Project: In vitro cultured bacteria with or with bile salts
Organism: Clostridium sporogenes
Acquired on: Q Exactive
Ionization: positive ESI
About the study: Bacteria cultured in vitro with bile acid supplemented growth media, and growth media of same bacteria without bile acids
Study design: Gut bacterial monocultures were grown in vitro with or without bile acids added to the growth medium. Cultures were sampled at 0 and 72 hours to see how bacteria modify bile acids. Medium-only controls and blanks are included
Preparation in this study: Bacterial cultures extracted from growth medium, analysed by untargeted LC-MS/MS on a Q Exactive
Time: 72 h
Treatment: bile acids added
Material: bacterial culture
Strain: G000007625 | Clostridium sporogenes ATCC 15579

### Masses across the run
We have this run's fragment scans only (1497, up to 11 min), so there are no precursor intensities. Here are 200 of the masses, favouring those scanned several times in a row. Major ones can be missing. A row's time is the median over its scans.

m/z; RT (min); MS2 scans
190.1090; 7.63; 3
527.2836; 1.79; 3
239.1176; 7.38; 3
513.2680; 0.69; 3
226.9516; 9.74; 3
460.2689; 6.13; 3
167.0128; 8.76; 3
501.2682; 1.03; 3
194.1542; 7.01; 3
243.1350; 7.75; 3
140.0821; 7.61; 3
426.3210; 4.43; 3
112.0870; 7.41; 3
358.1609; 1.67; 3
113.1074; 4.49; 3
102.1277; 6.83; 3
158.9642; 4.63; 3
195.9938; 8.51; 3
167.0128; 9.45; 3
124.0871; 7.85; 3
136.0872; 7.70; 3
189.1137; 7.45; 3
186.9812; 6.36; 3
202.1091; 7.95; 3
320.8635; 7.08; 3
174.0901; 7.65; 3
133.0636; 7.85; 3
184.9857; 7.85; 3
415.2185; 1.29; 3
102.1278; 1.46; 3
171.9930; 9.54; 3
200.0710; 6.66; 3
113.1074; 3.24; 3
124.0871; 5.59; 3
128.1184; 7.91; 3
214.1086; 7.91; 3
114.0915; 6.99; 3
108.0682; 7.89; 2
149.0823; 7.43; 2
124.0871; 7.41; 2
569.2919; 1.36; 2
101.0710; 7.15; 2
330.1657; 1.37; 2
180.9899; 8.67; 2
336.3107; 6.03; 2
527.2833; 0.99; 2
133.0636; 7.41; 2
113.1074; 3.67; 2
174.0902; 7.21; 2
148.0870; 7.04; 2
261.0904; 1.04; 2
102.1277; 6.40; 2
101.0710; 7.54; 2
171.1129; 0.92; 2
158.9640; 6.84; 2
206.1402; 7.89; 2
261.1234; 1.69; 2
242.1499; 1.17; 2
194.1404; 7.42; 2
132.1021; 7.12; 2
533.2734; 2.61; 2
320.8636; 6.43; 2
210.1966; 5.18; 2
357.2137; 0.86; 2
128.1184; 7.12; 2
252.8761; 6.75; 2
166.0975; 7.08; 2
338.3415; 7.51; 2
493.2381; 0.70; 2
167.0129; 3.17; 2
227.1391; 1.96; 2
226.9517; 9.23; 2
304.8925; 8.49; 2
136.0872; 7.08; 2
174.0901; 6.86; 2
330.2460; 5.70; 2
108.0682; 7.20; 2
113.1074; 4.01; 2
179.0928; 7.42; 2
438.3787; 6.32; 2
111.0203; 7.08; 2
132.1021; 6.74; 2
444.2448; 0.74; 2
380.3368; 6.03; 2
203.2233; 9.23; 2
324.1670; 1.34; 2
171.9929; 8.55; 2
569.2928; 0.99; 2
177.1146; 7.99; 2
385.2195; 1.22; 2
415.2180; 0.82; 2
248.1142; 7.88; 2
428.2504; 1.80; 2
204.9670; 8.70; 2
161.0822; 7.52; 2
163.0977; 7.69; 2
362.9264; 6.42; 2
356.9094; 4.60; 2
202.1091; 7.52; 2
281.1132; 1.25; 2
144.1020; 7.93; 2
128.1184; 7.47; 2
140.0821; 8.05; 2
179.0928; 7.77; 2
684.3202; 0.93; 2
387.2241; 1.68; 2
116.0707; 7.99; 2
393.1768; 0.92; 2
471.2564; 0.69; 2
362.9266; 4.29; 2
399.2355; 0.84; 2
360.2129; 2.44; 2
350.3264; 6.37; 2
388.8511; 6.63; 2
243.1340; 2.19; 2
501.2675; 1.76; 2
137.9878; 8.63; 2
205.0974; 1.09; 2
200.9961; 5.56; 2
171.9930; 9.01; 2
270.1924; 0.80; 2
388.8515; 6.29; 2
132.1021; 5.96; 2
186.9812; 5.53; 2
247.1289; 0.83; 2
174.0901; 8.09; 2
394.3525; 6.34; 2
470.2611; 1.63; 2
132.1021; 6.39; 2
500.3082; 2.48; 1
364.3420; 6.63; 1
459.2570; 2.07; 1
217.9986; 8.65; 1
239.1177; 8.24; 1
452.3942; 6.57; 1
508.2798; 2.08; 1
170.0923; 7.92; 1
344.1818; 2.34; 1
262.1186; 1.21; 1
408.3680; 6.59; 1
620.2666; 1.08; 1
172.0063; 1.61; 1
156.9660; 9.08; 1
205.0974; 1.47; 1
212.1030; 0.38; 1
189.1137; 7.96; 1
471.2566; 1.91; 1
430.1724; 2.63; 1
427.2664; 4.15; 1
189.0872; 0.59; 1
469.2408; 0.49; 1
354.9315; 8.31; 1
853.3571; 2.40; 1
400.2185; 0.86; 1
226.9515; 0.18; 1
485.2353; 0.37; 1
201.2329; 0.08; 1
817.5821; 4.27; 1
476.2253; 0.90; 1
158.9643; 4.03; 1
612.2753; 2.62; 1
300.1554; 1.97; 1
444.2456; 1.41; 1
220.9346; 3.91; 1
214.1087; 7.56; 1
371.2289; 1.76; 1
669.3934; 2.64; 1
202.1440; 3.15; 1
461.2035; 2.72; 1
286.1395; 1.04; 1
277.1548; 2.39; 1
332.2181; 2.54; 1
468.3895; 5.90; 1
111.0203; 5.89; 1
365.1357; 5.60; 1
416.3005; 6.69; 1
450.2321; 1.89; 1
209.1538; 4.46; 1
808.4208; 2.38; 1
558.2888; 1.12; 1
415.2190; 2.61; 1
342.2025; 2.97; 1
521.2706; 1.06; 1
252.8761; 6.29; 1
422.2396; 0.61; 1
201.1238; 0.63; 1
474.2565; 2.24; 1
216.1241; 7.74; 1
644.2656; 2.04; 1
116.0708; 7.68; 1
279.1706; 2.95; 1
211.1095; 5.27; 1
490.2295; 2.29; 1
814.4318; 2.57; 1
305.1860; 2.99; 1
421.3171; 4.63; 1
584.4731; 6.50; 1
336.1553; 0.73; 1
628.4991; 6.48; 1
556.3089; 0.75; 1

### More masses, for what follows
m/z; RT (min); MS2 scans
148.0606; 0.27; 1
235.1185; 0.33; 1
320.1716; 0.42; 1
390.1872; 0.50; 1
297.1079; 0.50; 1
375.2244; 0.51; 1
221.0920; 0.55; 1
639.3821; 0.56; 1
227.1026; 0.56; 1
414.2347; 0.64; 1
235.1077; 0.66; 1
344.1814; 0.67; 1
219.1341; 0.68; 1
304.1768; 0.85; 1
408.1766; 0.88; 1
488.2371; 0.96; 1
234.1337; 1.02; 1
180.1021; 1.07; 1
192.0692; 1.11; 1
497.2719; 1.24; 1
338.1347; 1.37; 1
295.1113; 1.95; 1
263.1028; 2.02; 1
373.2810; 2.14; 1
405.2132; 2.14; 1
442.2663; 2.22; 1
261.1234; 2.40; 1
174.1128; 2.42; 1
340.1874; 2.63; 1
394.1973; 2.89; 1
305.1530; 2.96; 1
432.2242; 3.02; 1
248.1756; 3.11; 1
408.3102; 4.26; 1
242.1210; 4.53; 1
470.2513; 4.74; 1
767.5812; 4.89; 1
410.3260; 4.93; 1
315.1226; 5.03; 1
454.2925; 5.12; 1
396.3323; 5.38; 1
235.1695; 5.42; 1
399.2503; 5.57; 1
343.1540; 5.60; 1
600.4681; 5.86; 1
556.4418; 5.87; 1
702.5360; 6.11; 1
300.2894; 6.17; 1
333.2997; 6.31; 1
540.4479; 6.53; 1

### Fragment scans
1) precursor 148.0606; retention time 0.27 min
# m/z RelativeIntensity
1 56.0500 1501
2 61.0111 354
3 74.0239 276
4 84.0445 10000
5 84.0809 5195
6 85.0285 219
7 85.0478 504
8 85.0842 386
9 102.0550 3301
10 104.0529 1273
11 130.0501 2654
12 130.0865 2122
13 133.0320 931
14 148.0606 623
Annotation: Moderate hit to glutamic acid, NC(CCC(=O)O)C(=O)O; C5H9NO4 as [M+H]+. The formula is firmer than the structure.
Peak formulas, by exact mass: 56.0500 C3H6N+ (loss of C2H4O4); 84.0445 C4H6NO+ (loss of CH2O2 + H2O); 85.0285 C4H5O2+ (loss of CH5NO2); 102.0550 C4H8NO2+ (loss of CH2O2); 130.0501 C5H8NO3+ (loss of H2O); 148.0606 precursor

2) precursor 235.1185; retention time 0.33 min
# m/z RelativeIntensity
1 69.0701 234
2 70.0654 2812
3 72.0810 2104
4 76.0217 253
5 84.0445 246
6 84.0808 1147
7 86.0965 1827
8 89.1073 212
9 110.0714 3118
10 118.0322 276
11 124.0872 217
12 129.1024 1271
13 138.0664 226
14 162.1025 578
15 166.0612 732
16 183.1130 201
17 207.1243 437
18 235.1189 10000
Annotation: Likely Cyclo(his-pro), O=C1C(Cc2cnc[nH]2)N=C(O)C2CCCN12 (C11H14N4O2, [M+H]+).
Peak formulas, by exact mass: 69.0701 C5H9+ (loss of C6H6N4O2); 70.0654 C4H8N+ pyrrolinium (proline/pyrrolidine immonium); 72.0810 C4H10N+ (loss of C7H5N3O2); 84.0445 C4H6NO+ (loss of C7H9N3O); 84.0808 C5H10N+ (loss of C6H5N3O2); 86.0965 C5H12N+ (loss of C6H3N3O2); 110.0714 C5H8N3+ histidine immonium; 124.0872 C6H10N3+ (loss of C5H5NO2); 138.0664 C6H8N3O+ (loss of C5H7NO); 162.1025 C9H12N3+ (loss of C2H3NO2); 166.0612 C7H8N3O2+ (loss of C4H7N); 207.1243 C10H15N4O+ (loss of CO); 235.1189 precursor
Chance of each structure for C11H14N4O2 [M+H]+: 0.88 Cyclo(his-pro), O=C1C(Cc2cnc[nH]2)N=C(O)C2CCCN12; 0.12 none of these

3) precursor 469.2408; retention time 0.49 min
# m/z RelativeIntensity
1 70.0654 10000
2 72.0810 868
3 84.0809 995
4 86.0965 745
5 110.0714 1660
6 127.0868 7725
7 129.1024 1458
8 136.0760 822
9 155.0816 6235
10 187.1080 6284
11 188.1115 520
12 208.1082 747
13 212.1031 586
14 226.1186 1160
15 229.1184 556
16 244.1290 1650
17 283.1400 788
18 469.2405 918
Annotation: Tentatively CC(NC(=O)C1CCCN1C(=O)CNC(=O)C(C)NC(=O)C1CCCN1C(=O)CN)C(=O)O or a related isomer (C20H32N6O7, [M+H]+).
Peak formulas, by exact mass: 70.0654 C4H8N+; 72.0810 C4H10N+; 84.0809 C5H10N+; 86.0965 C5H12N+; 110.0714 C5H8N3+; 127.0868 C6H11N2O+; 129.1024 C6H13N2O+; 136.0760 C8H10NO+; 155.0816 C7H11N2O2+; 187.1080 C8H15N2O3+; 208.1082 C10H14N3O2+; 212.1031 C9H14N3O3+; 226.1186 C10H16N3O3+; 229.1184 C10H17N2O4+; 244.1290 C10H18N3O4+; 283.1400 C12H19N4O4+ (loss of C8H14N2O3); 469.2405 precursor

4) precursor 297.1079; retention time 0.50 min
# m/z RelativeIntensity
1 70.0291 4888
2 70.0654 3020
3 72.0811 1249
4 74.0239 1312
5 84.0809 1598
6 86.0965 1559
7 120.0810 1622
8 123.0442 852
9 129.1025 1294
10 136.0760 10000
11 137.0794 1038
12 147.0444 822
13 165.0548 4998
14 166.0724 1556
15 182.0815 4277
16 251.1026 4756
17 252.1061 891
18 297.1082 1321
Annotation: [M+H]+ of C13H16N2O6; best candidate, uncertain: NC(CC(=O)NC(Cc1ccc(O)cc1)C(=O)O)C(=O)O.
Peak formulas, by exact mass: 70.0291 C3H4NO+; 70.0654 C4H8N+; 72.0811 C4H10N+; 74.0239 C2H4NO2+; 84.0809 C5H10N+; 86.0965 C5H12N+; 120.0810 C8H10N+ (loss of C5H7NO6); 123.0442 C7H7O2+ (loss of C6H10N2O4); 129.1025 C6H13N2O+ (loss of C7H4O5); 136.0760 C8H10NO+ (loss of C5H7NO5); 147.0444 C9H7O2+ (loss of C4H10N2O4); 165.0548 C9H9O3+ (loss of C4H8N2O3); 182.0815 C9H12NO3+ (loss of C4H5NO3); 251.1026 C12H15N2O4+ (loss of CH2O2); 297.1082 precursor
Chance of each structure for C13H16N2O6 [M+H]+: 0.60 NC(CC(=O)NC(Cc1ccc(O)cc1)C(=O)O)C(=O)O; 0.09 Aspartyltyrosine, NC(CC(=O)O)C(=O)NC(Cc1ccc(O)cc1)C(=O)O; 0.31 none of these

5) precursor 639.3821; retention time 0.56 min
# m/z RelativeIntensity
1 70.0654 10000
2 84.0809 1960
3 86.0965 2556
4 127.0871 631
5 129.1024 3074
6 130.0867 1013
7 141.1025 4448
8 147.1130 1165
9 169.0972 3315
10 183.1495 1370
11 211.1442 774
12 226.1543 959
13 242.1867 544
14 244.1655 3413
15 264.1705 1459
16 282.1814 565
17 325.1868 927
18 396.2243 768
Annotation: Tentatively CC(C)CC(NC(=O)C1CCCN1C(=O)C(C)N)C(=O)NC(CC(N)=O)C(=O)N1CCCC1C(=O)NC(CCCCN)C(=O)O or a related isomer (C29H50N8O8, [M+H]+).
Peak formulas, by exact mass: 70.0654 C4H8N+; 84.0809 C5H10N+; 86.0965 C5H12N+; 127.0871 C6H11N2O+; 129.1024 C6H13N2O+; 130.0867 C6H12NO2+; 141.1025 C7H13N2O+; 147.1130 C6H15N2O2+; 169.0972 C8H13N2O2+; 183.1495 C10H19N2O+; 211.1442 C11H19N2O2+; 226.1543 C11H20N3O2+; 242.1867 C12H24N3O2+; 244.1655 C11H22N3O3+; 264.1705 C14H22N3O2+; 282.1814 C14H24N3O3+; 396.2243 C18H30N5O5+
Chance of each structure for C29H50N8O8 [M+H]+: 0.35 CC(C)CC(NC(=O)C1CCCN1C(=O)C(C)N)C(=O)NC(CC(N)=O)C(=O)N1CCCC1C(=O)NC(CCCCN)C(=O)O; 0.65 none of these

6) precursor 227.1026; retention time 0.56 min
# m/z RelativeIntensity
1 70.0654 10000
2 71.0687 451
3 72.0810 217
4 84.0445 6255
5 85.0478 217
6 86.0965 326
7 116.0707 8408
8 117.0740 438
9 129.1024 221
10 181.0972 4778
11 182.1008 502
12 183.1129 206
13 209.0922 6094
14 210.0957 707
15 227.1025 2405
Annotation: [M+H]+ of PyroGlu-Pro (C10H14N2O4); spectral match. O=C1CCC(C(=O)N2CCCC2C(=O)O)N1.
Peak formulas, by exact mass: 70.0654 C4H8N+ pyrrolinium (proline/pyrrolidine immonium); 72.0810 C4H10N+ (loss of C6H5NO4); 84.0445 C4H6NO+ (piece *C1CCC(=O)N1); 86.0965 C5H12N+ (loss of C5H3NO4); 116.0707 C5H10NO2+ (loss of C5H5NO2); 181.0972 C9H13N2O2+ (loss of CH2O2); 209.0922 C10H13N2O3+ (loss of H2O); 227.1025 precursor

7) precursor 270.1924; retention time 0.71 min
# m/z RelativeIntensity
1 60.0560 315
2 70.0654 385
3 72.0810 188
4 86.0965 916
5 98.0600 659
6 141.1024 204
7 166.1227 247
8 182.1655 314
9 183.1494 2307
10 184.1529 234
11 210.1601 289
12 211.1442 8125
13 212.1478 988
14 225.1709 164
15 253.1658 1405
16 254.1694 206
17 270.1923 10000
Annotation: Tentatively cyclo(L-Leu-Arg), CC(C)CC1NC(=O)C(CCCNC(=N)N)NC1=O or a related isomer (C12H23N5O2, [M+H]+).
Peak formulas, by exact mass: 70.0654 C4H8N+; 86.0965 C5H12N+ (loss of C7H12N4O2); 98.0600 C5H8NO+ (loss of C7H16N4O); 183.1494 C10H19N2O+ (loss of C2H5N3O); 211.1442 C11H19N2O2+ (loss of CH5N3); 253.1658 C12H21N4O2+ (loss of NH3); 270.1923 precursor
Chance of each structure for C12H23N5O2 [M+H]+: 0.36 cyclo(L-Leu-Arg), CC(C)CC1NC(=O)C(CCCNC(=N)N)NC1=O; 0.08 CCC(C)C1NC(=O)C(CCCNC(=N)N)NC1=O (in silico); 0.56 none of these

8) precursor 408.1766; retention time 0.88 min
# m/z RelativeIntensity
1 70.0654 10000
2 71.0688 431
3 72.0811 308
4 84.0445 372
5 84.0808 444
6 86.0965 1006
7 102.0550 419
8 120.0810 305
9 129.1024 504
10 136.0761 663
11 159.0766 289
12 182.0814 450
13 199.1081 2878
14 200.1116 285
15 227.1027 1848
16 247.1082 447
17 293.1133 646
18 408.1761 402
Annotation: [M+H]+ of C19H25N3O7; probably Pro-Glu-Tyr, O=C(O)CCC(NC(=O)C1CCCN1)C(=O)NC(Cc1ccc(O)cc1)C(=O)O or a near isomer.
Peak formulas, by exact mass: 70.0654 C4H8N+; 84.0808 C5H10N+; 86.0965 C5H12N+; 102.0550 C4H8NO2+; 129.1024 C6H13N2O+; 136.0761 C8H10NO+; 182.0814 C9H12NO3+; 199.1081 C9H15N2O3+; 227.1027 C10H15N2O4+ (loss of C9H11NO3); 247.1082 C13H15N2O3+ (loss of C6H11NO4); 293.1133 C14H17N2O5+ (loss of C5H9NO2); 408.1761 precursor

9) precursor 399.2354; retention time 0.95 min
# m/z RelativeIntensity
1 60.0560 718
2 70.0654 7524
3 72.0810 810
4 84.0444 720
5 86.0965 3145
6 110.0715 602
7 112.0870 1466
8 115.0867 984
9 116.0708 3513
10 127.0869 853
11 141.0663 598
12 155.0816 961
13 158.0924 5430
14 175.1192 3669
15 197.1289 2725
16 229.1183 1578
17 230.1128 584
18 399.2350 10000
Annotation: [M+H]+ of C17H30N6O5. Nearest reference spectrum Pyroglutamylisoleucylarginine, CCC(C)C(NC(=O)C1CCC(=O)N1)C(=O)NC(CCCN=C(N)N)C(=O)O; the fit is partial, so an isomer is as likely.
Peak formulas, by exact mass: 70.0654 C4H8N+; 72.0810 C4H10N+; 84.0444 C4H6NO+; 86.0965 C5H12N+; 110.0715 C5H8N3+; 112.0870 C5H10N3+; 115.0867 C5H11N2O+; 116.0708 C5H10NO2+; 141.0663 C6H9N2O2+; 158.0924 C6H12N3O2+; 175.1192 C6H15N4O2+; 197.1289 C10H17N2O2+; 399.2350 precursor

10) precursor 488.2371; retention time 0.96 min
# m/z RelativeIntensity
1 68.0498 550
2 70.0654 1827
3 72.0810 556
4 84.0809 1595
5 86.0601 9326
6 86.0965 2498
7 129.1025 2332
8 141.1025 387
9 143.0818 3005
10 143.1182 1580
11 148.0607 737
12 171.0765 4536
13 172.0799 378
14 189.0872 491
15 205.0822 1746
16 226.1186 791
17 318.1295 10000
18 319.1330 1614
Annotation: Tentatively CC(C)CC(NC(=O)CN)C(=O)N1CC(O)CC1C(=O)NCC(=O)NC(CCC(=O)O)C(=O)O or a related isomer (C20H33N5O9, [M+H]+).
Peak formulas, by exact mass: 68.0498 C4H6N+; 70.0654 C4H8N+; 72.0810 C4H10N+; 84.0809 C5H10N+; 86.0601 C4H8NO+; 86.0965 C5H12N+; 129.1025 C6H13N2O+; 143.0818 C6H11N2O2+; 143.1182 C7H15N2O+; 148.0607 C5H10NO4+; 171.0765 C7H11N2O3+; 189.0872 C7H13N2O4+; 205.0822 C7H13N2O5+; 226.1186 C10H16N3O3+; 318.1295 C12H20N3O7+ (loss of C8H14N2O2)
Chance of each structure for C20H33N5O9 [M+H]+: 0.41 CC(C)CC(NC(=O)CN)C(=O)N1CC(O)CC1C(=O)NCC(=O)NC(CCC(=O)O)C(=O)O; 0.04 CCC(C)C(NC(=O)CN)C(=O)N1CC(O)CC1C(=O)NCC(=O)NC(CCC(=O)O)C(=O)O (in silico); 0.55 none of these

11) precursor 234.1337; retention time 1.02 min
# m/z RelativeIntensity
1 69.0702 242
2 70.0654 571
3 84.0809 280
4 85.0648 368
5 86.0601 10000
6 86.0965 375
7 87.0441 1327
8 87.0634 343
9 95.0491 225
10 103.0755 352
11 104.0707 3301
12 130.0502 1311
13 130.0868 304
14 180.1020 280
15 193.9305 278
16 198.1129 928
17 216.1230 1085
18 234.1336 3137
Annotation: Level 2: Hopantenic acid | C10H19NO5 | [M+H]+ | CC(C)(CO)C(O)C(=O)NCCCC(=O)O.
Peak formulas, by exact mass: 69.0702 C5H9+ (loss of C5H11NO5); 85.0648 C5H9O+ (loss of C5H11NO4); 86.0601 C4H8NO+ (loss of C6H12O4); 87.0441 C4H7O2+ (piece *CCCC(=O)O); 95.0491 C6H7O+; 103.0755 C5H11O2+ (piece *C(O)C(C)(C)CO); 104.0707 C4H10NO2+ (piece *NCCCC(=O)O); 130.0502 C5H8NO3+ (piece *C(=O)NCCCC(=O)O); 130.0868 C6H12NO2+ (loss of C4H8O3); 180.1020 C10H14NO2+ (loss of 3 H2O); 198.1129 C10H16NO3+ (loss of 2 H2O); 216.1230 C10H18NO4+ (loss of H2O); 234.1336 precursor

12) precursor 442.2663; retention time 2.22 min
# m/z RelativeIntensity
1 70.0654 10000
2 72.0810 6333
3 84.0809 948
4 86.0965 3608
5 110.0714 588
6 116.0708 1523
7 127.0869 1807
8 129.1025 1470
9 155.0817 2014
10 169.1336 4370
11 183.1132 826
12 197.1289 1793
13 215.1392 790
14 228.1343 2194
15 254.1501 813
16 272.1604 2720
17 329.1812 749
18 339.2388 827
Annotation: Tentatively CC(C)CC(N)C(=O)N1CCCC1C(=O)NCC(=O)NC(C(=O)NCC(=O)O)C(C)C or a related isomer (C20H35N5O6, [M+H]+).
Peak formulas, by exact mass: 70.0654 C4H8N+; 72.0810 C4H10N+; 84.0809 C5H10N+; 86.0965 C5H12N+; 110.0714 C5H8N3+; 116.0708 C5H10NO2+; 127.0869 C6H11N2O+; 129.1025 C6H13N2O+; 155.0817 C7H11N2O2+; 169.1336 C9H17N2O+; 183.1132 C9H15N2O2+; 197.1289 C10H17N2O2+; 215.1392 C10H19N2O3+; 228.1343 C10H18N3O3+; 254.1501 C12H20N3O3+ (loss of C8H16N2O3); 272.1604 C12H22N3O4+ (loss of C8H14N2O2); 329.1812 C14H25N4O5+ (loss of C6H11NO); 339.2388 C17H31N4O3+ (loss of C3H5NO3)

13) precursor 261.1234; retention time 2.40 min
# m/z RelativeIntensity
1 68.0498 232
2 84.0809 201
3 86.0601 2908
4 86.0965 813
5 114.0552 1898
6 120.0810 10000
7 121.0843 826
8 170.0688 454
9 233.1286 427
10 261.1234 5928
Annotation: Tentative: cyclo(Phe-4-Hyp) (C14H16N2O3, [M+H]+), O=C1NC(Cc2ccccc2)C(=O)N2CC(O)CC12, or a close isomer. The spectrum does not separate it from cyclo(-L-Phe-D-6-Hyp) (O=C1C(Cc2ccccc2)NC(=O)C2(O)CCCN12).
Peak formulas, by exact mass: 114.0552 C5H8NO2+ (loss of C9H9NO); 120.0810 C8H10N+ (loss of C6H7NO3); 233.1286 C13H17N2O2+ (loss of CO); 261.1234 precursor

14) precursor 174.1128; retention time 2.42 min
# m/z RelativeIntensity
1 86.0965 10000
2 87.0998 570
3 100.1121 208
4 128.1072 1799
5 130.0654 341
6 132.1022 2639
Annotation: N-acetyl-l-leucine, C8H15NO3, [M+H]+, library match (level 2). SMILES CC(=O)NC(CC(C)C)C(=O)O A positional isomer or stereoisomer could give the same spectrum.
Peak formulas, by exact mass: 86.0965 C5H12N+ (loss of C3H4O3); 128.1072 C7H14NO+ (loss of CH2O2); 132.1022 C6H14NO2+ (loss of C2H2O)

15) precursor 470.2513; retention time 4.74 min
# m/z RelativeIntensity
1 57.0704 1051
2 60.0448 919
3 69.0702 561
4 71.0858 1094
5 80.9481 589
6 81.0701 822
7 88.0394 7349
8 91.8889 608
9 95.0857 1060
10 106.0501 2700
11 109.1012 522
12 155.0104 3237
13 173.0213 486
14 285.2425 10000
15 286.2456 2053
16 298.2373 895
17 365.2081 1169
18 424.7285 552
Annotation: Tentatively the lipid LPS 14:0 (C20H40NO9P, [M+H]+).
Peak formulas, by exact mass: 57.0704 C4H9+; 60.0448 C2H6NO+; 69.0702 C5H9+; 71.0858 C5H11+; 81.0701 C6H9+; 88.0394 C3H6NO2+; 95.0857 C7H11+; 106.0501 C3H8NO3+; 109.1012 C8H13+; 155.0104 C3H8O5P+; 173.0213 C3H10O6P+; 285.2425 C17H33O3+ (loss of C3H8NO6P); 298.2373 C17H32NO3+ (loss of C3H9O6P); 365.2081 C17H34O6P+ (loss of C3H7NO3)

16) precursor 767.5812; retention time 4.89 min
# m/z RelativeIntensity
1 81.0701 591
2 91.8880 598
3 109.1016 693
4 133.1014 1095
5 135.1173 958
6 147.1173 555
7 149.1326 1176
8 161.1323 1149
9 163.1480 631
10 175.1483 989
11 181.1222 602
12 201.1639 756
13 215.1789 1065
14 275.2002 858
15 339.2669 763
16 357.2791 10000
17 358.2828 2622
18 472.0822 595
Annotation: Tentatively CC(CCC(=O)OC1CCC2(C)C(C1)CC(O)C1C2CCC2(C)C(C(C)CCC(=O)O)CCC12)C1CCC2C3C(O)CC4CC(O)CCC4(C)C3CCC12C or a related isomer (C48H78O7, [M+H]+).
Peak formulas, by exact mass: 81.0701 C6H9+; 109.1016 C8H13+; 133.1014 C10H13+; 135.1173 C10H15+; 147.1173 C11H15+; 149.1326 C11H17+; 161.1323 C12H17+; 163.1480 C12H19+; 175.1483 C13H19+; 181.1222 C11H17O2+; 201.1639 C15H21+; 215.1789 C16H23+; 275.2002 C18H27O2+; 357.2791 C24H37O2+
Chance of each structure for C48H78O7 [M+H]+: 0.25 CC(CCC(=O)OC1CCC2(C)C(C1)CC(O)C1C2CCC2(C)C(C(C)CCC(=O)O)CCC12)C1CCC2C3C(O)CC4CC(O)CCC4(C)C3CCC12C; 0.04 CC(CCC(=O)OC1CCC2(C)C(C1)CC(O)C1C2CCC2(C)C(C(C)CCC(=O)O)CCC12)C1CCC2C3CC(O)C4CC(O)CCC4(C)C3CCC12C; 0.03 CC(CCC(=O)OC1CC2CC(O)CCC2(C)C2CCC3(C)C(C(C)CCC(=O)O)CCC3C12)C1CCC2C3C(O)CC4CC(O)CCC4(C)C3CCC12C; 0.03 CC(CCC(=O)OC1CCC2(C)C(CCC3C2CC(O)C2(C)C(C(C)CCC(=O)O)CCC32)C1)C1CCC2C3CCC4CC(O)CCC4(C)C3CC(O)C12C; 0.65 none of these

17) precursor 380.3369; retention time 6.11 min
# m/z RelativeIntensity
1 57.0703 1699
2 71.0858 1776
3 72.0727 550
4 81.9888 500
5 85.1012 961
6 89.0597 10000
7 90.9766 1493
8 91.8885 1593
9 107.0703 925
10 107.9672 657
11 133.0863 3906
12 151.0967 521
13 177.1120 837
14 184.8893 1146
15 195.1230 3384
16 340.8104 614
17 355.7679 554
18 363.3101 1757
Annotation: [M+NH4]+ of C20H42O5; probably 3,6,9,12-Tetraoxatetracosan-1-ol, CCCCCCCCCCCCOCCOCCOCCOCCO or a near isomer.
Peak formulas, by exact mass: 57.0703 C4H9+; 71.0858 C5H11+; 85.1012 C6H13+; 107.0703 C4H11O3+; 151.0967 C6H15O4+; 195.1230 C8H19O5+ (loss of C12H27N); 363.3101 C20H43O5+ (loss of NH3)

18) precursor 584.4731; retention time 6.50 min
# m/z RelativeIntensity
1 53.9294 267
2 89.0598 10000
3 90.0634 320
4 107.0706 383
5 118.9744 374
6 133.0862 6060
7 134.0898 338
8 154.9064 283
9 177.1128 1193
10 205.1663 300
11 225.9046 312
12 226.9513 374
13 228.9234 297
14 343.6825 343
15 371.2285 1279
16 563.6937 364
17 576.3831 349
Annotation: Tentatively CCCCCCCCCCCCCCOCCOCCOCCOCCOCCOCCOCCOCCO or a related isomer (C30H62O9, [M+NH4]+).
Peak formulas, by exact mass: 89.0598 C4H9O2+; 133.0862 C6H13O3+; 177.1128 C8H17O4+; 371.2285 C16H35O9+

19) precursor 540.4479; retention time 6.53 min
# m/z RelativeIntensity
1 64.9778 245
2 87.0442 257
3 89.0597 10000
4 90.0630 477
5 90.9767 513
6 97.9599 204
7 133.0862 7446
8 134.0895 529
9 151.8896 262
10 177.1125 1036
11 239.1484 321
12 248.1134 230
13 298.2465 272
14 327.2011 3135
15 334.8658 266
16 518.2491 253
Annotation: Tentatively CCCCCCCCCCCCCCOCCOCCOCCOCCOCCOCCOCCO or a related isomer (C28H58O8, [M+NH4]+). Likely class: Organooxygen compounds.
Peak formulas, by exact mass: 327.2011 C14H31O8+

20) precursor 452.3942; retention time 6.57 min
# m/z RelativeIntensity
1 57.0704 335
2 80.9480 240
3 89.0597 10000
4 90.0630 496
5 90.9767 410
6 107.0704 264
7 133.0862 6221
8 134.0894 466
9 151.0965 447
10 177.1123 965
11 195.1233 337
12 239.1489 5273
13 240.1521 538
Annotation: [M+NH4]+ of C24H50O6; probably CCCCCCCCCCCCCCOCCOCCOCCOCCOCCO or a near isomer.
Peak formulas, by exact mass: 151.0965 C6H15O4+; 239.1489 C10H23O6+

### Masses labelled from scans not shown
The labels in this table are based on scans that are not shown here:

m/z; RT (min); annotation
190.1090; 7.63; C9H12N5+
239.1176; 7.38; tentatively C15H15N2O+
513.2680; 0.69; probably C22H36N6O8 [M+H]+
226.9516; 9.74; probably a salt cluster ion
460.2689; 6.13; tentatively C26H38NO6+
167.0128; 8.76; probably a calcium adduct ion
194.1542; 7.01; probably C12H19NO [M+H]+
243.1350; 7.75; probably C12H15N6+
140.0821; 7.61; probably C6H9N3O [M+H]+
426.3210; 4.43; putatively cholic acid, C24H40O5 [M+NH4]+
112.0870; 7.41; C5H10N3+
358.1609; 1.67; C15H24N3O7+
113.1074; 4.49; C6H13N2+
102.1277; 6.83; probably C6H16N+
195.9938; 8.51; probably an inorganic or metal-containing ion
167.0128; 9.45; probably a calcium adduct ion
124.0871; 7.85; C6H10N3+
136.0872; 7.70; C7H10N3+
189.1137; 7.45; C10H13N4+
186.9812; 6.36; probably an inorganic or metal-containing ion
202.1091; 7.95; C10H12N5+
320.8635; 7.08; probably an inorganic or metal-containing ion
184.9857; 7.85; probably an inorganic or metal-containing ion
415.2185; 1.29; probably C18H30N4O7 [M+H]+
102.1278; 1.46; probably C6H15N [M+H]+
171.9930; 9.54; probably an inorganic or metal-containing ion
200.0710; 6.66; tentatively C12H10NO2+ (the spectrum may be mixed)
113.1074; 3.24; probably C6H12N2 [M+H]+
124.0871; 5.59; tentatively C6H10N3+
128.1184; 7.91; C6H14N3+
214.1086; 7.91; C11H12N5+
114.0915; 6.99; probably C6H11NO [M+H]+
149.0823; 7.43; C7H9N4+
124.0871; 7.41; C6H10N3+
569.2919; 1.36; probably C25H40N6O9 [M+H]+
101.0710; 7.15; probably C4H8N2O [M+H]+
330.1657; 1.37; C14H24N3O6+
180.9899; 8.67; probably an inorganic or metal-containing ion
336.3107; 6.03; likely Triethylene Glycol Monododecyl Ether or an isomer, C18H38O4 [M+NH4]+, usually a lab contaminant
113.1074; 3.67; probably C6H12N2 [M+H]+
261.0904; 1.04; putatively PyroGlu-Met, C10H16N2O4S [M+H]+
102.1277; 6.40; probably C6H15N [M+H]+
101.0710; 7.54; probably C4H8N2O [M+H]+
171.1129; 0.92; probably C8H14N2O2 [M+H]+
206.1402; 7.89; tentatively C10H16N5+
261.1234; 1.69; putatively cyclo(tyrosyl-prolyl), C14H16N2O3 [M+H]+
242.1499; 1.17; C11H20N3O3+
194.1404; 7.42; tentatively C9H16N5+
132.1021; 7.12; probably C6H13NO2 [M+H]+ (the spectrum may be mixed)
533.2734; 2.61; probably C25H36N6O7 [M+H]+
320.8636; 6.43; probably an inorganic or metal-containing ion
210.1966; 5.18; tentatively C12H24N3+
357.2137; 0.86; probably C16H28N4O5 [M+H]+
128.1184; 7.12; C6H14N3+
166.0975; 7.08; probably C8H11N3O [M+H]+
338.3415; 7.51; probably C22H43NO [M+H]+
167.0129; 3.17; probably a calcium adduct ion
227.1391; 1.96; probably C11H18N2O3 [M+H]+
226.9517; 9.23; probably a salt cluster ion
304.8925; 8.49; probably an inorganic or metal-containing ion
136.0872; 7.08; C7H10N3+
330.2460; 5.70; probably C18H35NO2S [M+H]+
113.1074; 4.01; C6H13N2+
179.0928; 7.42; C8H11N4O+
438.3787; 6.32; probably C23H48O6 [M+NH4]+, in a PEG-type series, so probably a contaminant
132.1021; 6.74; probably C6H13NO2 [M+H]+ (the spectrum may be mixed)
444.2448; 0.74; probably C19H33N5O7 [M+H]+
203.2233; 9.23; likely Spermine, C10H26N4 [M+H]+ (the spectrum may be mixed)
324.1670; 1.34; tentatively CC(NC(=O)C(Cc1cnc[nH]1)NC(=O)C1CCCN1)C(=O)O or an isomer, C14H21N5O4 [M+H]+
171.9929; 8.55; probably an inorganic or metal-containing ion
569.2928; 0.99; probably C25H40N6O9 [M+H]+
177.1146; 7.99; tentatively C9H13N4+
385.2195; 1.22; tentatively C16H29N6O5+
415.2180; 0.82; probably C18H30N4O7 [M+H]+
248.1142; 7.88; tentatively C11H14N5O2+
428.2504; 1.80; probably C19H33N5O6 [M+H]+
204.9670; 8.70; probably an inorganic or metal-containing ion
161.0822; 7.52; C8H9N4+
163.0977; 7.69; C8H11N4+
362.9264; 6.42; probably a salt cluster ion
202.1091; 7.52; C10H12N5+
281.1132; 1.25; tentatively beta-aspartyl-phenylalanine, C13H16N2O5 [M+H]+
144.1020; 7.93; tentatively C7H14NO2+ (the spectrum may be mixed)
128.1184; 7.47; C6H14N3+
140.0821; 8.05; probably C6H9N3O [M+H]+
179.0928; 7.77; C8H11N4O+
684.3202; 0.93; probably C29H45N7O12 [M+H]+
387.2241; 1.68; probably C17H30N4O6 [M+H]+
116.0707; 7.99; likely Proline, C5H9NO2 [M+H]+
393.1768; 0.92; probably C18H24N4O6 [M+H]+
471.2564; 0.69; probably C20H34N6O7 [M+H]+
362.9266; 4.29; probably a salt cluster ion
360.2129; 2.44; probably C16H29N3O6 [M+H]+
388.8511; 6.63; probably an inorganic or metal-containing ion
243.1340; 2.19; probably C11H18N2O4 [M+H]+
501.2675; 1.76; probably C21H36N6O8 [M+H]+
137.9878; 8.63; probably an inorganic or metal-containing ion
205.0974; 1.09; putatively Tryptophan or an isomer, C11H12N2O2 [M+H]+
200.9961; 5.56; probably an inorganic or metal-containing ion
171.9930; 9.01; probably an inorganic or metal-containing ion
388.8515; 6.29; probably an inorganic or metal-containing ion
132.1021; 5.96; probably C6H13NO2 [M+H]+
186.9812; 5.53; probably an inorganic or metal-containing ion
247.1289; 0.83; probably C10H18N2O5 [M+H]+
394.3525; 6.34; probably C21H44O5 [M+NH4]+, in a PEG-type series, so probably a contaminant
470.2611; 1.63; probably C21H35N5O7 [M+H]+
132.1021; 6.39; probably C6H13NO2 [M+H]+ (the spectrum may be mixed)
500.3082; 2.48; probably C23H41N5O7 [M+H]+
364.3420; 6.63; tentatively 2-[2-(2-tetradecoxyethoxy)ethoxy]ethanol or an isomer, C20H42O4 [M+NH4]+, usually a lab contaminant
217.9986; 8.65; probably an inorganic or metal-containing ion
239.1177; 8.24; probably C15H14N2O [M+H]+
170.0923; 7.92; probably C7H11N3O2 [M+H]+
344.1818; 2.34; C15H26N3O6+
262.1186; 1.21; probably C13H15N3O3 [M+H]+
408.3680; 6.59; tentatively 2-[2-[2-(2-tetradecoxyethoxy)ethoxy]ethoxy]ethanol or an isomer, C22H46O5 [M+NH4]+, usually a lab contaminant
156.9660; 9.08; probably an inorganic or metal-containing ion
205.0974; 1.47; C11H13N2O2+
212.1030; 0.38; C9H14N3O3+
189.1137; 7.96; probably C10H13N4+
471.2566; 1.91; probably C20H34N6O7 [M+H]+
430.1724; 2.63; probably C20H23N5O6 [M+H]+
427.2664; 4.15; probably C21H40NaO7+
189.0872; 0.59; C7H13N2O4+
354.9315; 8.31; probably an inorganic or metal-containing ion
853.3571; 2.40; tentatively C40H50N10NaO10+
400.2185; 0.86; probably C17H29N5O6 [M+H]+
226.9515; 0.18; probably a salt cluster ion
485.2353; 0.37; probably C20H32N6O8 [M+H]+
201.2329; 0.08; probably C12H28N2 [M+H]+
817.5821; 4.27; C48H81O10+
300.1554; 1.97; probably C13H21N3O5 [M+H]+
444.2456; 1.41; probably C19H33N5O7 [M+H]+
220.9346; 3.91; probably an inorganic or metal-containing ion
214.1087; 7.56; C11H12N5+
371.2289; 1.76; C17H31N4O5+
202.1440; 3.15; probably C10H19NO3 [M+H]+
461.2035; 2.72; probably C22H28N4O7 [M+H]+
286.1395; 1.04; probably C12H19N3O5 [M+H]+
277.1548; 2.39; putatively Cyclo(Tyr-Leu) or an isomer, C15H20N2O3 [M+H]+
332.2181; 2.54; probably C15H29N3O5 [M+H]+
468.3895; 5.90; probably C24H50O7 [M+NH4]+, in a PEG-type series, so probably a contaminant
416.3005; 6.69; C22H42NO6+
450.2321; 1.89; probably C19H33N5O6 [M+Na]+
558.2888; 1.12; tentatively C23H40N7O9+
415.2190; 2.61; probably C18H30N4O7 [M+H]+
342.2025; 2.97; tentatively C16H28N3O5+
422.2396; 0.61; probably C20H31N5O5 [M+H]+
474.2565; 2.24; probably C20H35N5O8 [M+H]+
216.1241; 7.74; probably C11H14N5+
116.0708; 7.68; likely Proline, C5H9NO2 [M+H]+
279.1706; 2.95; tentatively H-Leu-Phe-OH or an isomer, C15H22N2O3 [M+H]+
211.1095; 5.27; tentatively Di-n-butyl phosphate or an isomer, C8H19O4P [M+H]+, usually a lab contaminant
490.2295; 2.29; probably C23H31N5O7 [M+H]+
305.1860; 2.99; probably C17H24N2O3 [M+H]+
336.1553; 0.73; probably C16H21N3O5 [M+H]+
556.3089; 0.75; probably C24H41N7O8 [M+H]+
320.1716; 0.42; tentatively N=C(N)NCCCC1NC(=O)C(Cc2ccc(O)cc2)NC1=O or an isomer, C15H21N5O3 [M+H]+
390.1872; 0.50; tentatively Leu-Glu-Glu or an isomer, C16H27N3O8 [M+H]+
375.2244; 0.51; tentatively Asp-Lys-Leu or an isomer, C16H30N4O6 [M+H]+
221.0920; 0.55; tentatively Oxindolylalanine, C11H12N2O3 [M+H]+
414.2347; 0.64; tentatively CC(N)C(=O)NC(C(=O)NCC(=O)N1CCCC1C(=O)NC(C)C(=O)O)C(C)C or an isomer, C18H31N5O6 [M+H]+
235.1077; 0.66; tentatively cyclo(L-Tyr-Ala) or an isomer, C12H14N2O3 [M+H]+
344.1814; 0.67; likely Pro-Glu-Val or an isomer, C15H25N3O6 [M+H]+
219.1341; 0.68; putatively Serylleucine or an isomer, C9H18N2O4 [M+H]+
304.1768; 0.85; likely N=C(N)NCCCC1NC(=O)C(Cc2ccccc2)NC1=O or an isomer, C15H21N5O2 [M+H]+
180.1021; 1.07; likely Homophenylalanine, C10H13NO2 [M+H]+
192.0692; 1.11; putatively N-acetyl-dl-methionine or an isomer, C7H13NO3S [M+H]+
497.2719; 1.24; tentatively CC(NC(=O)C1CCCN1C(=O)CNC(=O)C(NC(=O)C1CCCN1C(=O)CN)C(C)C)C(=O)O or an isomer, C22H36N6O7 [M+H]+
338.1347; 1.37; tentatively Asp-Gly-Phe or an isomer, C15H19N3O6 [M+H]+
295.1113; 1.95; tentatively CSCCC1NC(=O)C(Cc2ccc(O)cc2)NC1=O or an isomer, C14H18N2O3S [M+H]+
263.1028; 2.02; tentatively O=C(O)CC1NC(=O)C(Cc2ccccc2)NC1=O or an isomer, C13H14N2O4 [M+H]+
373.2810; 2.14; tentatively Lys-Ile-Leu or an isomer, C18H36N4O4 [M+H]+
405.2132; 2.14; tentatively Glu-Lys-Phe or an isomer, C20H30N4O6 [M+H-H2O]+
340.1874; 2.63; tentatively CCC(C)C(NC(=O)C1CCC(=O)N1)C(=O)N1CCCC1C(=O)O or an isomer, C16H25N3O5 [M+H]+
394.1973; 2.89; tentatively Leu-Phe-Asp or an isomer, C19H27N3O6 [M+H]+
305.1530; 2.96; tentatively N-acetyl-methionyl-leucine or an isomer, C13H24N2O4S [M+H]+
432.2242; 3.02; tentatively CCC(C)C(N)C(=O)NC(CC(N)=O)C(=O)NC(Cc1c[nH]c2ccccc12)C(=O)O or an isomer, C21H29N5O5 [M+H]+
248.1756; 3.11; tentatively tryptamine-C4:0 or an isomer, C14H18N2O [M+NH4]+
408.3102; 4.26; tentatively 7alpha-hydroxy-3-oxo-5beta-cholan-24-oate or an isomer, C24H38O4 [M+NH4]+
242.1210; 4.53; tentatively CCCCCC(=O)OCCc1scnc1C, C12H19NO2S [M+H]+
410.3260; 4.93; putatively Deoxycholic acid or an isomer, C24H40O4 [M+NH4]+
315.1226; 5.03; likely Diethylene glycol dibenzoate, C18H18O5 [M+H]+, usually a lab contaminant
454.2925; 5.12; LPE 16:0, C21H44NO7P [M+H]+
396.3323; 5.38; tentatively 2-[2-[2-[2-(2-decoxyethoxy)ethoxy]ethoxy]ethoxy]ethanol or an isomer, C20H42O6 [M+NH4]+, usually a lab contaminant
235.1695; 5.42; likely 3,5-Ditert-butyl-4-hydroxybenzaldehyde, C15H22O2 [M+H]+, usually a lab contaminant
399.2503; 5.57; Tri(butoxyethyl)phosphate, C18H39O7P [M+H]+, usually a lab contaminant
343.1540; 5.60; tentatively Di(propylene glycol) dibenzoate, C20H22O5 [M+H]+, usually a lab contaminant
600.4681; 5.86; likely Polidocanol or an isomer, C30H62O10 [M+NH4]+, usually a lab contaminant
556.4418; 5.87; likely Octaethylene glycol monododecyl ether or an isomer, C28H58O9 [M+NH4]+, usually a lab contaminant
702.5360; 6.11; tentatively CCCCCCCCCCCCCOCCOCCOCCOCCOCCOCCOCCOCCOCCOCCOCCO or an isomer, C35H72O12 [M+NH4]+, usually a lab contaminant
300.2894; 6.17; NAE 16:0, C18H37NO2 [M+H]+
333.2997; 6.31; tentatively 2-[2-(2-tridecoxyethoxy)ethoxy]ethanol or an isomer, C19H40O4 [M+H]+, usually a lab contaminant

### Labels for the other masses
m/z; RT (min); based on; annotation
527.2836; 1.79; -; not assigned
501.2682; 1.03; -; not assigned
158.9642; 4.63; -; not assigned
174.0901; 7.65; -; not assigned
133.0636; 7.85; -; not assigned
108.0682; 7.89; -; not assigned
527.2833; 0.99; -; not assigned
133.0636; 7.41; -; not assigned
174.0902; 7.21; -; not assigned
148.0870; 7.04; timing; probably [M+H-H2O]+ of the molecule that gives 166.0975 (C8H11N3O)
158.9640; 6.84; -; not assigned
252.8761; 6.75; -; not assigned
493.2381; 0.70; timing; probably [M+Na]+ of the molecule that gives 471.2564 (C20H34N6O7)
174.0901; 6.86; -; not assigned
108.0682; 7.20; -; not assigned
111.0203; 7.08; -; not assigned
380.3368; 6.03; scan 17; likely 3,6,9,12-Tetraoxatetracosan-1-ol or an isomer, C20H42O5 [M+NH4]+, usually a lab contaminant
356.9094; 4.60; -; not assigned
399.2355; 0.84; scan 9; tentatively Pyroglutamylisoleucylarginine or an isomer, C17H30N6O5 [M+H]+
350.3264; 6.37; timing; probably [M+NH4]+ of the molecule that gives 333.2997 (tentatively 2-[2-(2-tridecoxyethoxy)ethoxy]ethanol or an isomer), usually a lab contaminant
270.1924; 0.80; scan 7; tentatively cyclo(L-Leu-Arg) or an isomer, C12H23N5O2 [M+H]+
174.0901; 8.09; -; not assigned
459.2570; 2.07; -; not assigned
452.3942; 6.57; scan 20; likely CCCCCCCCCCCCCCOCCOCCOCCOCCOCCO or an isomer, C24H50O6 [M+NH4]+, usually a lab contaminant
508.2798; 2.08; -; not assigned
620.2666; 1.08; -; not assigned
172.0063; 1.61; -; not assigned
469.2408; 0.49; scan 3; tentatively CC(NC(=O)C1CCCN1C(=O)CNC(=O)C(C)NC(=O)C1CCCN1C(=O)CN)C(=O)O or an isomer, C20H32N6O7 [M+H]+
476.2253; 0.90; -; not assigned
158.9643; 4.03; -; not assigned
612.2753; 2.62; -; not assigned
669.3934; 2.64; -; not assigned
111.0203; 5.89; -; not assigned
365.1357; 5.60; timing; probably [M+Na]+ of the molecule that gives 343.1540 (tentatively Di(propylene glycol) dibenzoate), usually a lab contaminant
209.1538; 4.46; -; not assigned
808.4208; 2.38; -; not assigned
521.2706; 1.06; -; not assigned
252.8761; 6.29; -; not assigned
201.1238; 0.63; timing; probably [M+H-H2O]+ of the molecule that gives 219.1341 (putatively Serylleucine or an isomer)
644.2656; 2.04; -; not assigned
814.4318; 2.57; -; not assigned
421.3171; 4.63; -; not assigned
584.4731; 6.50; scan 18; tentatively CCCCCCCCCCCCCCOCCOCCOCCOCCOCCOCCOCCOCCO or an isomer, C30H62O9 [M+NH4]+, usually a lab contaminant
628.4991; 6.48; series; likely an ethoxylated polymer, one of a series 44.026 Da apart in neutral mass
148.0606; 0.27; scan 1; tentatively glutamic acid or an isomer, C5H9NO4 [M+H]+
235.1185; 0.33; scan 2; likely Cyclo(his-pro), C11H14N4O2 [M+H]+
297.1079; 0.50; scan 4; tentatively NC(CC(=O)NC(Cc1ccc(O)cc1)C(=O)O)C(=O)O, C13H16N2O6 [M+H]+
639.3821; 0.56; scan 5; tentatively CC(C)CC(NC(=O)C1CCCN1C(=O)C(C)N)C(=O)NC(CC(N)=O)C(=O)N1CCCC1C(=O)NC(CCCCN)C(=O)O or an isomer, C29H50N8O8 [M+H]+
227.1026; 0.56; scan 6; putatively PyroGlu-Pro, C10H14N2O4 [M+H]+
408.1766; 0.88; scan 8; likely Pro-Glu-Tyr or an isomer, C19H25N3O7 [M+H]+
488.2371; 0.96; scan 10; tentatively CC(C)CC(NC(=O)CN)C(=O)N1CC(O)CC1C(=O)NCC(=O)NC(CCC(=O)O)C(=O)O or an isomer, C20H33N5O9 [M+H]+
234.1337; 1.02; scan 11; putatively Hopantenic acid, C10H19NO5 [M+H]+
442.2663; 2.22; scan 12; tentatively CC(C)CC(N)C(=O)N1CCCC1C(=O)NCC(=O)NC(C(=O)NCC(=O)O)C(C)C or an isomer, C20H35N5O6 [M+H]+
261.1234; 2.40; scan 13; tentatively cyclo(Phe-4-Hyp) or an isomer, C14H16N2O3 [M+H]+
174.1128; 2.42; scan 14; putatively N-acetyl-l-leucine or an isomer, C8H15NO3 [M+H]+
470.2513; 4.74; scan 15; tentatively LPS 14:0, C20H40NO9P [M+H]+
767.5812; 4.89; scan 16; tentatively CC(CCC(=O)OC1CCC2(C)C(C1)CC(O)C1C2CCC2(C)C(C(C)CCC(=O)O)CCC12)C1CCC2C3C(O)CC4CC(O)CCC4(C)C3CCC12C or an isomer, C48H78O7 [M+H]+
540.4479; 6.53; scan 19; tentatively CCCCCCCCCCCCCCOCCOCCOCCOCCOCCOCCOCCO or an isomer, C28H58O8 [M+NH4]+, usually a lab contaminant

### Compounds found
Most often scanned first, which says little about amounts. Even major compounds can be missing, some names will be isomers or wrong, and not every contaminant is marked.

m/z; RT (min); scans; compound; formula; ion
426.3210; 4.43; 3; putatively cholic acid; C24H40O5; [M+NH4]+
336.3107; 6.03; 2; likely Triethylene Glycol Monododecyl Ether or an isomer, usually a lab contaminant; C18H38O4; [M+NH4]+
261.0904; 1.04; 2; putatively PyroGlu-Met; C10H16N2O4S; [M+H]+
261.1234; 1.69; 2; putatively cyclo(tyrosyl-prolyl); C14H16N2O3; [M+H]+
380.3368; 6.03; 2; likely 3,6,9,12-Tetraoxatetracosan-1-ol or an isomer, usually a lab contaminant; C20H42O5; [M+NH4]+
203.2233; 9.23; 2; likely Spermine (the spectrum may be mixed); C10H26N4; [M+H]+
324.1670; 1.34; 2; tentatively CC(NC(=O)C(Cc1cnc[nH]1)NC(=O)C1CCCN1)C(=O)O or an isomer; C14H21N5O4; [M+H]+
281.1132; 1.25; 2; tentatively beta-aspartyl-phenylalanine; C13H16N2O5; [M+H]+
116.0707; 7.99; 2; likely Proline; C5H9NO2; [M+H]+
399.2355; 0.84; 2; tentatively Pyroglutamylisoleucylarginine or an isomer; C17H30N6O5; [M+H]+
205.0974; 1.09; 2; putatively Tryptophan or an isomer; C11H12N2O2; [M+H]+
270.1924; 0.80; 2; tentatively cyclo(L-Leu-Arg) or an isomer; C12H23N5O2; [M+H]+
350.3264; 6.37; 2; tentatively 2-[2-(2-tridecoxyethoxy)ethoxy]ethanol or an isomer, usually a lab contaminant; C19H40O4; probably [M+NH4]+
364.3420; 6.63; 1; tentatively 2-[2-(2-tetradecoxyethoxy)ethoxy]ethanol or an isomer, usually a lab contaminant; C20H42O4; [M+NH4]+
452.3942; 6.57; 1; likely CCCCCCCCCCCCCCOCCOCCOCCOCCOCCO or an isomer, usually a lab contaminant; C24H50O6; [M+NH4]+
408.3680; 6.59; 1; tentatively 2-[2-[2-(2-tetradecoxyethoxy)ethoxy]ethoxy]ethanol or an isomer, usually a lab contaminant; C22H46O5; [M+NH4]+
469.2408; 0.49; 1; tentatively CC(NC(=O)C1CCCN1C(=O)CNC(=O)C(C)NC(=O)C1CCCN1C(=O)CN)C(=O)O or an isomer; C20H32N6O7; [M+H]+
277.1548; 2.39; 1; putatively Cyclo(Tyr-Leu) or an isomer; C15H20N2O3; [M+H]+
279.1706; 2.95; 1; tentatively H-Leu-Phe-OH or an isomer; C15H22N2O3; [M+H]+
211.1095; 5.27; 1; tentatively Di-n-butyl phosphate or an isomer, usually a lab contaminant; C8H19O4P; [M+H]+
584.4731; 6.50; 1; tentatively CCCCCCCCCCCCCCOCCOCCOCCOCCOCCOCCOCCOCCO or an isomer, usually a lab contaminant; C30H62O9; [M+NH4]+
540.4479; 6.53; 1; tentatively CCCCCCCCCCCCCCOCCOCCOCCOCCOCCOCCOCCO or an isomer, usually a lab contaminant; C28H58O8; [M+NH4]+
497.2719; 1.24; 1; tentatively CC(NC(=O)C1CCCN1C(=O)CNC(=O)C(NC(=O)C1CCCN1C(=O)CN)C(C)C)C(=O)O or an isomer; C22H36N6O7; [M+H]+
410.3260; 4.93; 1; putatively Deoxycholic acid or an isomer; C24H40O4; [M+NH4]+
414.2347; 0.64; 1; tentatively CC(N)C(=O)NC(C(=O)NCC(=O)N1CCCC1C(=O)NC(C)C(=O)O)C(C)C or an isomer; C18H31N5O6; [M+H]+
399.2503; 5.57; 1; Tri(butoxyethyl)phosphate, usually a lab contaminant; C18H39O7P; [M+H]+
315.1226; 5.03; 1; likely Diethylene glycol dibenzoate, usually a lab contaminant; C18H18O5; [M+H]+
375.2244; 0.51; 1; tentatively Asp-Lys-Leu or an isomer; C16H30N4O6; [M+H]+
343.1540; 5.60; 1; tentatively Di(propylene glycol) dibenzoate, usually a lab contaminant; C20H22O5; [M+H]+
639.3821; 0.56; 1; tentatively CC(C)CC(NC(=O)C1CCCN1C(=O)C(C)N)C(=O)NC(CC(N)=O)C(=O)N1CCCC1C(=O)NC(CCCCN)C(=O)O or an isomer; C29H50N8O8; [M+H]+
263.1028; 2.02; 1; tentatively O=C(O)CC1NC(=O)C(Cc2ccccc2)NC1=O or an isomer; C13H14N2O4; [M+H]+
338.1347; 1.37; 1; tentatively Asp-Gly-Phe or an isomer; C15H19N3O6; [M+H]+
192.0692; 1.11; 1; putatively N-acetyl-dl-methionine or an isomer; C7H13NO3S; [M+H]+
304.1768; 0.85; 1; likely N=C(N)NCCCC1NC(=O)C(Cc2ccccc2)NC1=O or an isomer; C15H21N5O2; [M+H]+
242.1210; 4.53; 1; tentatively CCCCCC(=O)OCCc1scnc1C; C12H19NO2S; [M+H]+
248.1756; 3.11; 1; tentatively tryptamine-C4:0 or an isomer; C14H18N2O; [M+NH4]+
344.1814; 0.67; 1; likely Pro-Glu-Val or an isomer; C15H25N3O6; [M+H]+
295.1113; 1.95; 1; tentatively CSCCC1NC(=O)C(Cc2ccc(O)cc2)NC1=O or an isomer; C14H18N2O3S; [M+H]+
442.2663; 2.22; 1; tentatively CC(C)CC(N)C(=O)N1CCCC1C(=O)NCC(=O)NC(C(=O)NCC(=O)O)C(C)C or an isomer; C20H35N5O6; [M+H]+
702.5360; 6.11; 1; tentatively CCCCCCCCCCCCCOCCOCCOCCOCCOCCOCCOCCOCCOCCOCCOCCO or an isomer, usually a lab contaminant; C35H72O12; [M+NH4]+
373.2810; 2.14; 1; tentatively Lys-Ile-Leu or an isomer; C18H36N4O4; [M+H]+
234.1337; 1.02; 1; putatively Hopantenic acid; C10H19NO5; [M+H]+
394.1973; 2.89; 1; tentatively Leu-Phe-Asp or an isomer; C19H27N3O6; [M+H]+
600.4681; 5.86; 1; likely Polidocanol or an isomer, usually a lab contaminant; C30H62O10; [M+NH4]+
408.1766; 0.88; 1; likely Pro-Glu-Tyr or an isomer; C19H25N3O7; [M+H]+
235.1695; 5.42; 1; likely 3,5-Ditert-butyl-4-hydroxybenzaldehyde, usually a lab contaminant; C15H22O2; [M+H]+
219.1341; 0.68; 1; putatively Serylleucine or an isomer; C9H18N2O4; [M+H]+
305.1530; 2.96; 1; tentatively N-acetyl-methionyl-leucine or an isomer; C13H24N2O4S; [M+H]+
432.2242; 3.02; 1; tentatively CCC(C)C(N)C(=O)NC(CC(N)=O)C(=O)NC(Cc1c[nH]c2ccccc12)C(=O)O or an isomer; C21H29N5O5; [M+H]+
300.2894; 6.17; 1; NAE 16:0; C18H37NO2; [M+H]+
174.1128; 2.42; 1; putatively N-acetyl-l-leucine or an isomer; C8H15NO3; [M+H]+
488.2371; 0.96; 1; tentatively CC(C)CC(NC(=O)CN)C(=O)N1CC(O)CC1C(=O)NCC(=O)NC(CCC(=O)O)C(=O)O or an isomer; C20H33N5O9; [M+H]+
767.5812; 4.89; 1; tentatively CC(CCC(=O)OC1CCC2(C)C(C1)CC(O)C1C2CCC2(C)C(C(C)CCC(=O)O)CCC12)C1CCC2C3C(O)CC4CC(O)CCC4(C)C3CCC12C or an isomer; C48H78O7; [M+H]+
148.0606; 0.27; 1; tentatively glutamic acid or an isomer; C5H9NO4; [M+H]+
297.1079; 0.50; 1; tentatively NC(CC(=O)NC(Cc1ccc(O)cc1)C(=O)O)C(=O)O; C13H16N2O6; [M+H]+
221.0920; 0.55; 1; tentatively Oxindolylalanine; C11H12N2O3; [M+H]+
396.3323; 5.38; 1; tentatively 2-[2-[2-[2-(2-decoxyethoxy)ethoxy]ethoxy]ethoxy]ethanol or an isomer, usually a lab contaminant; C20H42O6; [M+NH4]+
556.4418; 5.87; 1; likely Octaethylene glycol monododecyl ether or an isomer, usually a lab contaminant; C28H58O9; [M+NH4]+
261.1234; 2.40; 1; tentatively cyclo(Phe-4-Hyp) or an isomer; C14H16N2O3; [M+H]+
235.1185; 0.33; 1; likely Cyclo(his-pro); C11H14N4O2; [M+H]+
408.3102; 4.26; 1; tentatively 7alpha-hydroxy-3-oxo-5beta-cholan-24-oate or an isomer; C24H38O4; [M+NH4]+
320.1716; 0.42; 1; tentatively N=C(N)NCCCC1NC(=O)C(Cc2ccc(O)cc2)NC1=O or an isomer; C15H21N5O3; [M+H]+
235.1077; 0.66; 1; tentatively cyclo(L-Tyr-Ala) or an isomer; C12H14N2O3; [M+H]+
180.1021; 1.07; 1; likely Homophenylalanine; C10H13NO2; [M+H]+
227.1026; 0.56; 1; putatively PyroGlu-Pro; C10H14N2O4; [M+H]+
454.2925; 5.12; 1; LPE 16:0; C21H44NO7P; [M+H]+
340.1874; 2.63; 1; tentatively CCC(C)C(NC(=O)C1CCC(=O)N1)C(=O)N1CCCC1C(=O)O or an isomer; C16H25N3O5; [M+H]+
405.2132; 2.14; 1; tentatively Glu-Lys-Phe or an isomer; C20H30N4O6; [M+H-H2O]+
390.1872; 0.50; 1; tentatively Leu-Glu-Glu or an isomer; C16H27N3O8; [M+H]+
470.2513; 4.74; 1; tentatively LPS 14:0; C20H40NO9P; [M+H]+